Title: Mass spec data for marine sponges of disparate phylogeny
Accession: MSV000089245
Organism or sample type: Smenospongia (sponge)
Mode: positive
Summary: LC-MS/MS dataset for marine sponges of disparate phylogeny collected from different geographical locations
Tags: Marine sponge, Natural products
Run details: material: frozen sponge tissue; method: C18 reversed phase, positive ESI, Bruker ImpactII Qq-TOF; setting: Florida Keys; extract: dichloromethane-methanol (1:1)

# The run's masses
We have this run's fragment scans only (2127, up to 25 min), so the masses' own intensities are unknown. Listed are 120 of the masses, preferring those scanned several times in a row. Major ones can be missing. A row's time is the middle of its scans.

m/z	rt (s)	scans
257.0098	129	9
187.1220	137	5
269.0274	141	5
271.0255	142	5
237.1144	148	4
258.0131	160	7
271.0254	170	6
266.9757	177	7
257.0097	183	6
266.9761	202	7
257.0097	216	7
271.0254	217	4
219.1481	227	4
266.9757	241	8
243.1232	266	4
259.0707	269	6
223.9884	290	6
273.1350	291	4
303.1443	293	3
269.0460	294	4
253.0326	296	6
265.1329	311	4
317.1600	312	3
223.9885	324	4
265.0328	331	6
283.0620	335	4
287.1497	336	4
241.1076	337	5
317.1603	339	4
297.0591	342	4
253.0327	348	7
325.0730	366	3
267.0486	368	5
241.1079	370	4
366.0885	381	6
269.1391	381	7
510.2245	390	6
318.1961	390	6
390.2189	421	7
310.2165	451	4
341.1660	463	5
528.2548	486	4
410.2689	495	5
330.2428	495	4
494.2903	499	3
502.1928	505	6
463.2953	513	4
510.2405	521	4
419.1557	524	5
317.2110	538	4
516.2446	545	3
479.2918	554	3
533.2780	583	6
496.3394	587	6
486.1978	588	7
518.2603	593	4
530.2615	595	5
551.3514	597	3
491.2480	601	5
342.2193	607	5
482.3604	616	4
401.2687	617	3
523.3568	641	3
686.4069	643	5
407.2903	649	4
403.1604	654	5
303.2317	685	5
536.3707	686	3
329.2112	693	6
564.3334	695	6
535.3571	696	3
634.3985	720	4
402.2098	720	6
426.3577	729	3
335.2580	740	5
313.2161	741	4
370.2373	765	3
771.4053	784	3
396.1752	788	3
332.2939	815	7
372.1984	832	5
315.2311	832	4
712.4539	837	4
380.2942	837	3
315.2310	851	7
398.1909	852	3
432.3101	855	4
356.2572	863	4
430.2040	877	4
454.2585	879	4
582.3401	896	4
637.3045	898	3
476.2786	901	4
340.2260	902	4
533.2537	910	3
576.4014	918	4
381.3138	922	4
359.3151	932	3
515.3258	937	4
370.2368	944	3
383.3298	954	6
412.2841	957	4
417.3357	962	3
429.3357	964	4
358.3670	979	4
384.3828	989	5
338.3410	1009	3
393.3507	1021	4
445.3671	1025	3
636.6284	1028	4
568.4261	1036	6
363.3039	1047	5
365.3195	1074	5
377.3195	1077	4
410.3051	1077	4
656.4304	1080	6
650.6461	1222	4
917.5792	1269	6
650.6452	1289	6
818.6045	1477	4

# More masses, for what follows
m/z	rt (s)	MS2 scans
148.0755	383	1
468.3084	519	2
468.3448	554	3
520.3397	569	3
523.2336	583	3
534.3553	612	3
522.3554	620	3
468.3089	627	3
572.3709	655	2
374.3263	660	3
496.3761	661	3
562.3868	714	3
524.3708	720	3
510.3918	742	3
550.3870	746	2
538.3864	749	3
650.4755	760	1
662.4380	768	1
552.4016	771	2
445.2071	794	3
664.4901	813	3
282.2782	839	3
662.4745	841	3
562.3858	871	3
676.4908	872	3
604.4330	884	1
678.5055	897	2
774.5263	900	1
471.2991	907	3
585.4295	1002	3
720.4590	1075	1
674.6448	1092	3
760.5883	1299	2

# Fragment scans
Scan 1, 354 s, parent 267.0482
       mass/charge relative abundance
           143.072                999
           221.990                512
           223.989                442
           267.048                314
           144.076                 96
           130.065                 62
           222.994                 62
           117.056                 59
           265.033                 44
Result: [M+H]+ of C12H15BrN2; a weak lead is 5-Bromo-DMT, CN(C)CCc1c[nH]c2ccc(Br)cc12 or something close to it. Estimated probability 0.51. Class: Indoles and derivatives.
Candidates for C12H15BrN2 [M+H]+, with the chance of each:
- 0.37 5-Bromo-DMT, CN(C)CCc1c[nH]c2ccc(Br)cc12
- 0.07 2-(6-bromo-1H-indol-3-yl)-N,N-dimethylethanamine, CN(C)CCc1c[nH]c2cc(Br)ccc12
- 0.03 2-(4-bromo-1H-indol-3-yl)-N,N-dimethylethanamine, CN(C)CCc1c[nH]c2cccc(Br)c12
- 0.53 none of these
Annotated peaks:
- m/z 130.065 C9H8N+
- m/z 143.072 C10H9N+•
- m/z 221.990 C10H9BrN+
- m/z 267.048 C12H16BrN2+ precursor

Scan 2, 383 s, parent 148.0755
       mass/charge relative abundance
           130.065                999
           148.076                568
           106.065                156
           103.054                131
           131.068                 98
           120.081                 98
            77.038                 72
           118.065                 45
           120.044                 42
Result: [M+H]+ of C9H9NO; best candidate, uncertain: O=C1CCc2ccccc2N1. Estimated probability 0.70.
Candidates for C9H9NO [M+H]+, with the chance of each:
- 0.70 O=C1CCc2ccccc2N1
- 0.05 1,4-dihydroquinolin-3-ol, OC1=CNc2ccccc2C1
- 0.25 none of these
Annotated peaks:
- m/z 77.038 C6H5+
- m/z 103.054 C8H7+
- m/z 106.065 C7H8N+
- m/z 118.065 C8H8N+
- m/z 120.044 C7H6NO+
- m/z 120.081 C8H10N+
- m/z 130.065 C9H8N+
- m/z 148.076 C9H10NO+ precursor

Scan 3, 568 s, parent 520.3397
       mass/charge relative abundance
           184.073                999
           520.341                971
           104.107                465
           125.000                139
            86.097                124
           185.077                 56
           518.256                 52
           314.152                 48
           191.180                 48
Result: [M+H]+ of LPC 18:2, C26H50NO7P (rule-based lipid annotation).
Annotated peaks:
- m/z 86.097 C5H12N+
- m/z 104.107 C5H14NO+
- m/z 125.000 C2H6O4P+
- m/z 184.073 C5H15NO4P+
- m/z 520.341 C26H51NO7P+ precursor

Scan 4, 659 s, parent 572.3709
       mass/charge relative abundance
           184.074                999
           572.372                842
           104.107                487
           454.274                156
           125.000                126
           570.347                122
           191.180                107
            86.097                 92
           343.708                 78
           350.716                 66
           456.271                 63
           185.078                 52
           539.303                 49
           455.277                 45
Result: Lipid: LPC 22:4 (C30H54NO7P, [M+H]+). Double-bond position and branching are not determined.
Annotated peaks:
- m/z 86.097 C5H12N+
- m/z 104.107 C5H14NO+
- m/z 125.000 C2H6O4P+
- m/z 184.074 C5H15NO4P+
- m/z 454.274 C24H41NO5P+
- m/z 572.372 C30H55NO7P+ precursor

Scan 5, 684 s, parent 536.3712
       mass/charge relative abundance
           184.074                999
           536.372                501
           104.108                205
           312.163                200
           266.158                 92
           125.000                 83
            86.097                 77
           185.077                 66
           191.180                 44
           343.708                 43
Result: LPC 19:1, C27H54NO7P, [M+H]+; lysophosphatidylcholine by its class-specific fragments. Double-bond position and branching are not determined.
Annotated peaks:
- m/z 86.097 C5H12N+
- m/z 104.108 C5H14NO+
- m/z 125.000 C2H6O4P+
- m/z 184.074 C5H15NO4P+
- m/z 536.372 C27H55NO7P+ precursor

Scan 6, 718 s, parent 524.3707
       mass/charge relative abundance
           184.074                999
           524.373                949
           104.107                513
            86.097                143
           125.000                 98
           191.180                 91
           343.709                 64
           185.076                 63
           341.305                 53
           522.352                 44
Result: lysophosphatidylcholine; LPC 18:0; C26H54NO7P; [M+H]+. Branching and the place of the chain on the backbone are not determined.
Annotated peaks:
- m/z 86.097 C5H12N+
- m/z 104.107 C5H14NO+
- m/z 125.000 C2H6O4P+
- m/z 184.074 C5H15NO4P+
- m/z 341.305 C21H41O3+
- m/z 524.373 C26H55NO7P+ precursor

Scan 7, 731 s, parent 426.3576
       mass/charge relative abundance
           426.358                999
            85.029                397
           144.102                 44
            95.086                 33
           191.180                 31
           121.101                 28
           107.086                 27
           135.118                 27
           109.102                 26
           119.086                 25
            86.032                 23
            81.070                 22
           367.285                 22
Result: [M+H]+ of CAR 18:1, C25H47NO4 (rule-based lipid annotation). Double-bond position and branching are not determined.
Annotated peaks:
- m/z 81.070 C6H9+
- m/z 85.029 C4H5O2+
- m/z 95.086 C7H11+
- m/z 107.086 C8H11+
- m/z 109.102 C8H13+
- m/z 119.086 C9H11+
- m/z 121.101 C9H13+
- m/z 135.118 C10H15+
- m/z 144.102 C7H14NO2+
- m/z 367.285 C22H39O4+
- m/z 426.358 C25H48NO4+ precursor

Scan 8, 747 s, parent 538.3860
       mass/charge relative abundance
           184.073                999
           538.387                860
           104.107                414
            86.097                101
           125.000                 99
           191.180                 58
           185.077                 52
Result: Lipid: LPC 19:0 (C27H56NO7P, [M+H]+). Branching and the place of the chain on the backbone are not determined.
Annotated peaks:
- m/z 86.097 C5H12N+
- m/z 104.107 C5H14NO+
- m/z 125.000 C2H6O4P+
- m/z 184.073 C5H15NO4P+
- m/z 538.387 C27H57NO7P+ precursor

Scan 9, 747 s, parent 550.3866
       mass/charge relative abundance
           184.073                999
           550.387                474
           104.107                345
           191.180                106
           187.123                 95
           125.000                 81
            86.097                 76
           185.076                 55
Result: lysophosphatidylcholine; LPC 20:1; C28H56NO7P; [M+H]+.
Annotated peaks:
- m/z 86.097 C5H12N+
- m/z 104.107 C5H14NO+
- m/z 125.000 C2H6O4P+
- m/z 184.073 C5H15NO4P+
- m/z 550.387 C28H57NO7P+ precursor

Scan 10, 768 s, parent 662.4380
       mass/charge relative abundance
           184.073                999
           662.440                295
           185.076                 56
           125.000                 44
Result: Probably PS O-28:2, C34H64NO9P, as [M+H]+. Estimated probability 0.74.
Annotated peaks:
- m/z 125.000 C2H6O4P+
- m/z 184.073 C5H15NO4P+
- m/z 662.440 C34H65NO9P+ precursor

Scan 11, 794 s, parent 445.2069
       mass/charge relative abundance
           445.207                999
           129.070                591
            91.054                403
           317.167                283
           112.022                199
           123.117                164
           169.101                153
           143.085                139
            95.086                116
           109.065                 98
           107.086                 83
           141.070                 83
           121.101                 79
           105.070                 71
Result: [M+H]+ of C25H33ClN2OS; best candidate, uncertain: Conulothiazole C, CC(=CC(C)CC(C)CCC(=CCl)Cc1ccccc1)C(=O)NC(C)c1nccs1. Estimated probability 0.59.
Candidates for C25H33ClN2OS [M+H]+, with the chance of each:
- 0.59 Conulothiazole C, CC(=CC(C)CC(C)CCC(=CCl)Cc1ccccc1)C(=O)NC(C)c1nccs1
- 0.41 none of these
Annotated peaks:
- m/z 91.054 C7H7+
- m/z 95.086 C7H11+
- m/z 105.070 C8H9+
- m/z 107.086 C8H11+
- m/z 109.065 C7H9O+
- m/z 112.022 C5H6NS+
- m/z 121.101 C9H13+
- m/z 123.117 C9H15+
- m/z 129.070 C10H9+
- m/z 141.070 C11H9+
- m/z 143.085 C11H11+
- m/z 169.101 C13H13+
- m/z 445.207 C25H34ClN2OS+ precursor

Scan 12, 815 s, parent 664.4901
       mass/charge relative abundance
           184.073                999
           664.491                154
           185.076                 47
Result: Fragments are those of a phosphatidylcholine. Mass fits PC 27:0, C35H70NO8P, as [M+H]+.
Annotated peaks:
- m/z 184.073 C5H15NO4P+
- m/z 664.491 C35H71NO8P+ precursor

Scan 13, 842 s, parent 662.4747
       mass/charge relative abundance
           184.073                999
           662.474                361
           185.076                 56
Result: PC 27:1, C35H68NO8P, [M+H]+; phosphatidylcholine by its class-specific fragments.
Annotated peaks:
- m/z 184.073 C5H15NO4P+
- m/z 662.474 C35H69NO8P+ precursor

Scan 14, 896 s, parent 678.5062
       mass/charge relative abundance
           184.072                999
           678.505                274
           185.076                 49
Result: [M+H]+ of PC 28:0, C36H72NO8P (rule-based lipid annotation).
Annotated peaks:
- m/z 184.072 C5H15NO4P+
- m/z 678.505 C36H73NO8P+ precursor

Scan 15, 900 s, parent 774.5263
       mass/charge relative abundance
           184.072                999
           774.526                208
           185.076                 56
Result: Tentatively the lipid PS 35:2 (C41H76NO10P, [M+H]+). Estimated probability 0.59.
Annotated peaks:
- m/z 184.072 C5H15NO4P+
- m/z 774.526 C41H77NO10P+ precursor

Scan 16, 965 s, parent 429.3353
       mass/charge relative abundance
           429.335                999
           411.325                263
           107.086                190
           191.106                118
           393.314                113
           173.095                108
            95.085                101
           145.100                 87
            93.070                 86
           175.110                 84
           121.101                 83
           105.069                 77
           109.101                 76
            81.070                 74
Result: Level 3: C28H44O3 | [M+H]+ | Ergosterol peroxide or isomer | CC(C)C(C)C=CC(C)C1CCC2C1(C)CCC1C23C=CC2(CC(O)CCC12C)OO3.
Annotated peaks:
- m/z 81.070 C6H9+
- m/z 93.070 C7H9+
- m/z 95.085 C7H11+
- m/z 105.069 C8H9+
- m/z 107.086 C8H11+
- m/z 109.101 C8H13+
- m/z 121.101 C9H13+
- m/z 145.100 C11H13+
- m/z 173.095 C12H13O+
- m/z 175.110 C12H15O+
- m/z 191.106 C12H15O2+
- m/z 393.314 C28H41O+
- m/z 411.325 C28H43O2+
- m/z 429.335 C28H45O3+ precursor

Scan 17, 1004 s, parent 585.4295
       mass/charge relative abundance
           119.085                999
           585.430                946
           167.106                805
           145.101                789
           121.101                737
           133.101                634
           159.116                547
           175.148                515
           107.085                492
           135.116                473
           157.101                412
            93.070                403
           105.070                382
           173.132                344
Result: C40H56O3, [M+H]+: Antheraxanthin or an isomer (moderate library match). CC(C=CC=C(C)C=CC1=C(C)CC(O)CC1(C)C)=CC=CC=C(C)C=CC=C(C)C=CC12OC1(C)CC(O)CC2(C)C.
Annotated peaks:
- m/z 93.070 C7H9+
- m/z 105.070 C8H9+
- m/z 107.085 C8H11+
- m/z 119.085 C9H11+
- m/z 121.101 C9H13+
- m/z 133.101 C10H13+
- m/z 135.116 C10H15+
- m/z 145.101 C11H13+
- m/z 157.101 C12H13+
- m/z 159.116 C12H15+
- m/z 173.132 C13H17+
- m/z 175.148 C13H19+
- m/z 585.430 C40H57O3+ precursor

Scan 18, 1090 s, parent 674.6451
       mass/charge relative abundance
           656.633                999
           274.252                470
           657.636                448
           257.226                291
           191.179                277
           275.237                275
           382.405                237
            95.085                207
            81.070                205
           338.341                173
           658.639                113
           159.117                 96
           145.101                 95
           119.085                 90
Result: Probably Cer 44:3;O2, C44H83NO3, as [M+H]+. Estimated probability 0.89.
Annotated peaks:
- m/z 81.070 C6H9+
- m/z 95.085 C7H11+
- m/z 119.085 C9H11+
- m/z 145.101 C11H13+
- m/z 159.117 C12H15+
- m/z 257.226 C19H29+
- m/z 274.252 C19H32N+
- m/z 275.237 C19H31O+
- m/z 338.341 C22H44NO+
- m/z 382.405 C25H52NO+
- m/z 656.633 C44H82NO2+

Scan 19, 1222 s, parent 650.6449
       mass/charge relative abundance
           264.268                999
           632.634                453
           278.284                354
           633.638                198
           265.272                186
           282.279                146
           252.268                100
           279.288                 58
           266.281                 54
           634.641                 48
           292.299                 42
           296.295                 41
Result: ceramide; Cer 42:1;O2; C42H83NO3; [M+H]+.
Annotated peaks:
- m/z 252.268 C17H34N+
- m/z 264.268 C18H34N+
- m/z 278.284 C19H36N+
- m/z 282.279 C18H36NO+
- m/z 292.299 C20H38N+
- m/z 296.295 C19H38NO+
- m/z 632.634 C42H82NO2+

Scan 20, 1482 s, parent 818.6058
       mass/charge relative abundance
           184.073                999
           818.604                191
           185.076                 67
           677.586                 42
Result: ether phosphatidylcholine; PC O-40:7; C48H84NO7P; [M+H]+.
Annotated peaks:
- m/z 184.073 C5H15NO4P+
- m/z 677.586 C46H77O3+
- m/z 818.604 C48H85NO7P+ precursor

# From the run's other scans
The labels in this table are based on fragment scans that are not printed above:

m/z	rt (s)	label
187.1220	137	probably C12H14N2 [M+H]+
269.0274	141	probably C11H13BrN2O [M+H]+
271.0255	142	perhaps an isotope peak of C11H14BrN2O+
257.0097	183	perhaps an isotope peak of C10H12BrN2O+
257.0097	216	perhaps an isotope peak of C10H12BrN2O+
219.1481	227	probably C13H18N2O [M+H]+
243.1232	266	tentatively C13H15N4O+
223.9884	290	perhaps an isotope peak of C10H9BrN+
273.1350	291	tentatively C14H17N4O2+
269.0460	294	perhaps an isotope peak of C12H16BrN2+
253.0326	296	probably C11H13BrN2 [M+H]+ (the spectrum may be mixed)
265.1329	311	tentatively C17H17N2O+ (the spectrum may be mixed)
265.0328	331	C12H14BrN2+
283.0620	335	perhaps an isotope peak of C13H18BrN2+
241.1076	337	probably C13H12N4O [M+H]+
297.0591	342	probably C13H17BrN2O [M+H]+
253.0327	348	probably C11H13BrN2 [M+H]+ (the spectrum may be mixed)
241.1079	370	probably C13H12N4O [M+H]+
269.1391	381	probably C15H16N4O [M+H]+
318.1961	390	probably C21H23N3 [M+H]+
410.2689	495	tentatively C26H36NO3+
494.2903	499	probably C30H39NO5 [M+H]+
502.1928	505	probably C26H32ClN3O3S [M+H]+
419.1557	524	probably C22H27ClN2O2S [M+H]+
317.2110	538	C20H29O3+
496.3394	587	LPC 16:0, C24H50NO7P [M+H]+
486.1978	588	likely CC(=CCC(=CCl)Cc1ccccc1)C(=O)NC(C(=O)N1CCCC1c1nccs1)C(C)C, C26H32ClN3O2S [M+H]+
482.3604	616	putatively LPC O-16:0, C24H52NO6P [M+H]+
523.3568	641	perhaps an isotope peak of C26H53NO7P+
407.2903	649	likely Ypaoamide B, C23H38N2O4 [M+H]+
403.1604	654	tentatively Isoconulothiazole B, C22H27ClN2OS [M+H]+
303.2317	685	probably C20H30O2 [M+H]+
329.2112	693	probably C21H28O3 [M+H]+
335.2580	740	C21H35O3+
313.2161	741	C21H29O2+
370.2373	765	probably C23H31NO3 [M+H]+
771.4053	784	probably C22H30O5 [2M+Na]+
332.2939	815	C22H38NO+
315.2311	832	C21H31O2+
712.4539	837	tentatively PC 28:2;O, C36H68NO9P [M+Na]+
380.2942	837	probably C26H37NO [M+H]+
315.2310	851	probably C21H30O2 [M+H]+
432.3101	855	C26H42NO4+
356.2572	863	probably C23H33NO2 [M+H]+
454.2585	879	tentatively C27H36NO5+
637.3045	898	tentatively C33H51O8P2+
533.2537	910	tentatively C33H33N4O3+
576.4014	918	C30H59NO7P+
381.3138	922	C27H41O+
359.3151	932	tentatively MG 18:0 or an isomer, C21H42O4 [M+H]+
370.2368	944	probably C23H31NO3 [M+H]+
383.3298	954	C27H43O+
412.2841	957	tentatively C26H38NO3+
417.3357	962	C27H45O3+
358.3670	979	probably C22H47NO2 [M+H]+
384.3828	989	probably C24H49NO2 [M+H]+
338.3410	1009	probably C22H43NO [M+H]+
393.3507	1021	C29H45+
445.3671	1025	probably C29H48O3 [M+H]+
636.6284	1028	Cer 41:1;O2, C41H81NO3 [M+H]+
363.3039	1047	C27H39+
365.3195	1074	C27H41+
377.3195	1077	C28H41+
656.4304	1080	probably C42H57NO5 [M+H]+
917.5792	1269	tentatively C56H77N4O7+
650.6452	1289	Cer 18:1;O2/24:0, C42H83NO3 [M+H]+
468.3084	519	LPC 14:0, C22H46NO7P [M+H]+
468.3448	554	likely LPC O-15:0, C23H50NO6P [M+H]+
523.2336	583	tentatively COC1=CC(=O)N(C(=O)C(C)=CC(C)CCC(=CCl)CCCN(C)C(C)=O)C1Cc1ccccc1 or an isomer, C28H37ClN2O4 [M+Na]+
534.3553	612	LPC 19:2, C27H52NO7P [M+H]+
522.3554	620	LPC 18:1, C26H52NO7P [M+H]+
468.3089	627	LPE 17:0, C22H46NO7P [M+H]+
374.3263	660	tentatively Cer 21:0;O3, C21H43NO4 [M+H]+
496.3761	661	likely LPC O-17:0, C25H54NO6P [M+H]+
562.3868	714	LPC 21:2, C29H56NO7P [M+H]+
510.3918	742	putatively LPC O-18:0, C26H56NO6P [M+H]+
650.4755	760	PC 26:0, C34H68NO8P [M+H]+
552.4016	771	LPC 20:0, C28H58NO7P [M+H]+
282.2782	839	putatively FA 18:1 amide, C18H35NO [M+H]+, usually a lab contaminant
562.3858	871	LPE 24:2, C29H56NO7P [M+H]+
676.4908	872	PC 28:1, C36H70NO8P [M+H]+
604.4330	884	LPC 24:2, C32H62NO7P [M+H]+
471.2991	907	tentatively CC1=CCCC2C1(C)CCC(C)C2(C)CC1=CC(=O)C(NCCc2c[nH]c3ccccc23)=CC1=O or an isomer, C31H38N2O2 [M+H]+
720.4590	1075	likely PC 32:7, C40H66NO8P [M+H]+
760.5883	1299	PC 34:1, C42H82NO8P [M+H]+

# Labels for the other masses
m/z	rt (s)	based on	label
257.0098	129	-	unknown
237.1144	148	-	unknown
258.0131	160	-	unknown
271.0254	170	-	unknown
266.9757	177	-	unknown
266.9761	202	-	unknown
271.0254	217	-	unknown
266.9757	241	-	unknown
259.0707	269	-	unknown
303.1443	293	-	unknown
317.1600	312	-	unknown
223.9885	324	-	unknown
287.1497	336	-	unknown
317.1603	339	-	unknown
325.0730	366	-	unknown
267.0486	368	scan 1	tentatively 5-Bromo-DMT or an isomer, C12H15BrN2 [M+H]+
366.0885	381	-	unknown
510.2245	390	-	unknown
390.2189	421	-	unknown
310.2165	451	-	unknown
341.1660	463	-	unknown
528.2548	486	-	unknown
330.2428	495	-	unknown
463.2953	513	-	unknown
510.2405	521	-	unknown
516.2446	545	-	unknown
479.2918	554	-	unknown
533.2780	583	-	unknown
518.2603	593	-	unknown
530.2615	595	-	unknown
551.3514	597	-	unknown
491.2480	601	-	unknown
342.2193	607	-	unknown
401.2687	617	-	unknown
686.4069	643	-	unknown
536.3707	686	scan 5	LPC 19:1, C27H54NO7P [M+H]+
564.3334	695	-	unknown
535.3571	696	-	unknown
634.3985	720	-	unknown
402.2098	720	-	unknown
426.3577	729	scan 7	CAR 18:1, C25H47NO4 [M+H]+
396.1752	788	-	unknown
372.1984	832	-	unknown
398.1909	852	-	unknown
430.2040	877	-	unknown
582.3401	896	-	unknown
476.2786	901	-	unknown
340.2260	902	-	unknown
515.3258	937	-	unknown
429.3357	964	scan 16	tentatively Ergosterol peroxide or an isomer, C28H44O3 [M+H]+
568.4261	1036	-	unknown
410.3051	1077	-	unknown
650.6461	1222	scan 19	Cer 42:1;O2, C42H83NO3 [M+H]+
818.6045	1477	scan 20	PC O-40:7, C48H84NO7P [M+H]+
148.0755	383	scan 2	tentatively O=C1CCc2ccccc2N1, C9H9NO [M+H]+
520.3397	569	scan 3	LPC 18:2, C26H50NO7P [M+H]+
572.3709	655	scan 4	LPC 22:4, C30H54NO7P [M+H]+
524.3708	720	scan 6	LPC 18:0, C26H54NO7P [M+H]+
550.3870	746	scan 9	LPC 20:1, C28H56NO7P [M+H]+
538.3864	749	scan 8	LPC 19:0, C27H56NO7P [M+H]+
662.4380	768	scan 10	likely PS O-28:2, C34H64NO9P [M+H]+
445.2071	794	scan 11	tentatively Conulothiazole C, C25H33ClN2OS [M+H]+
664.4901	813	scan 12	PC 27:0, C35H70NO8P [M+H]+
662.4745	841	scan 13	PC 27:1, C35H68NO8P [M+H]+
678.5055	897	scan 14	PC 28:0, C36H72NO8P [M+H]+
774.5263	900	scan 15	tentatively PS 35:2, C41H76NO10P [M+H]+
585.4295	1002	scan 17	tentatively Antheraxanthin or an isomer, C40H56O3 [M+H]+
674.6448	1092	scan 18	likely Cer 44:3;O2, C44H83NO3 [M+H]+

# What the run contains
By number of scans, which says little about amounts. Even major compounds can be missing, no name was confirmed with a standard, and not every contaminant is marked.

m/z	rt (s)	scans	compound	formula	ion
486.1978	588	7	likely CC(=CCC(=CCl)Cc1ccccc1)C(=O)NC(C(=O)N1CCCC1c1nccs1)C(C)C	C26H32ClN3O2S	[M+H]+
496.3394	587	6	LPC 16:0	C24H50NO7P	[M+H]+
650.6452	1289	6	Cer 18:1;O2/24:0	C42H83NO3	[M+H]+
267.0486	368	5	tentatively 5-Bromo-DMT or an isomer	C12H15BrN2	[M+H]+
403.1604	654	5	tentatively Isoconulothiazole B	C22H27ClN2OS	[M+H]+
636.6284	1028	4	Cer 41:1;O2	C41H81NO3	[M+H]+
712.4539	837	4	tentatively PC 28:2;O	C36H68NO9P	[M+Na]+
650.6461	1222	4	Cer 42:1;O2	C42H83NO3	[M+H]+
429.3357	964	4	tentatively Ergosterol peroxide or an isomer	C28H44O3	[M+H]+
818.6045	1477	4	PC O-40:7	C48H84NO7P	[M+H]+
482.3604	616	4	putatively LPC O-16:0	C24H52NO6P	[M+H]+
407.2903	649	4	likely Ypaoamide B	C23H38N2O4	[M+H]+
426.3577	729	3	CAR 18:1	C25H47NO4	[M+H]+
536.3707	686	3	LPC 19:1	C27H54NO7P	[M+H]+
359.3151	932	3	tentatively MG 18:0 or an isomer	C21H42O4	[M+H]+
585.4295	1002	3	tentatively Antheraxanthin or an isomer	C40H56O3	[M+H]+
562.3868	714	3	LPC 21:2	C29H56NO7P	[M+H]+
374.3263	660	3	tentatively Cer 21:0;O3	C21H43NO4	[M+H]+
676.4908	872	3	PC 28:1	C36H70NO8P	[M+H]+
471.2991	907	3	tentatively CC1=CCCC2C1(C)CCC(C)C2(C)CC1=CC(=O)C(NCCc2c[nH]c3ccccc23)=CC1=O or an isomer	C31H38N2O2	[M+H]+
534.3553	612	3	LPC 19:2	C27H52NO7P	[M+H]+
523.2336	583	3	tentatively COC1=CC(=O)N(C(=O)C(C)=CC(C)CCC(=CCl)CCCN(C)C(C)=O)C1Cc1ccccc1 or an isomer	C28H37ClN2O4	[M+Na]+
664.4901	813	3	PC 27:0	C35H70NO8P	[M+H]+
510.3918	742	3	putatively LPC O-18:0	C26H56NO6P	[M+H]+
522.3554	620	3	LPC 18:1	C26H52NO7P	[M+H]+
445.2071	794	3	tentatively Conulothiazole C	C25H33ClN2OS	[M+H]+
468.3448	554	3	likely LPC O-15:0	C23H50NO6P	[M+H]+
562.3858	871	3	LPE 24:2	C29H56NO7P	[M+H]+
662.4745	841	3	PC 27:1	C35H68NO8P	[M+H]+
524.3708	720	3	LPC 18:0	C26H54NO7P	[M+H]+
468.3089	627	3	LPE 17:0	C22H46NO7P	[M+H]+
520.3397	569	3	LPC 18:2	C26H50NO7P	[M+H]+
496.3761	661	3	likely LPC O-17:0	C25H54NO6P	[M+H]+
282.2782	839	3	putatively FA 18:1 amide, usually a lab contaminant	C18H35NO	[M+H]+
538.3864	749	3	LPC 19:0	C27H56NO7P	[M+H]+
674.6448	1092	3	likely Cer 44:3;O2	C44H83NO3	[M+H]+
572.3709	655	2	LPC 22:4	C30H54NO7P	[M+H]+
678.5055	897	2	PC 28:0	C36H72NO8P	[M+H]+
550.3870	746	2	LPC 20:1	C28H56NO7P	[M+H]+
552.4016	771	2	LPC 20:0	C28H58NO7P	[M+H]+
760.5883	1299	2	PC 34:1	C42H82NO8P	[M+H]+
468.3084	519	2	LPC 14:0	C22H46NO7P	[M+H]+
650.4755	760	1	PC 26:0	C34H68NO8P	[M+H]+
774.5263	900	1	tentatively PS 35:2	C41H76NO10P	[M+H]+
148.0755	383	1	tentatively O=C1CCc2ccccc2N1	C9H9NO	[M+H]+
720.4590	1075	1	likely PC 32:7	C40H66NO8P	[M+H]+
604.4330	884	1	LPC 24:2	C32H62NO7P	[M+H]+
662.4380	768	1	likely PS O-28:2	C34H64NO9P	[M+H]+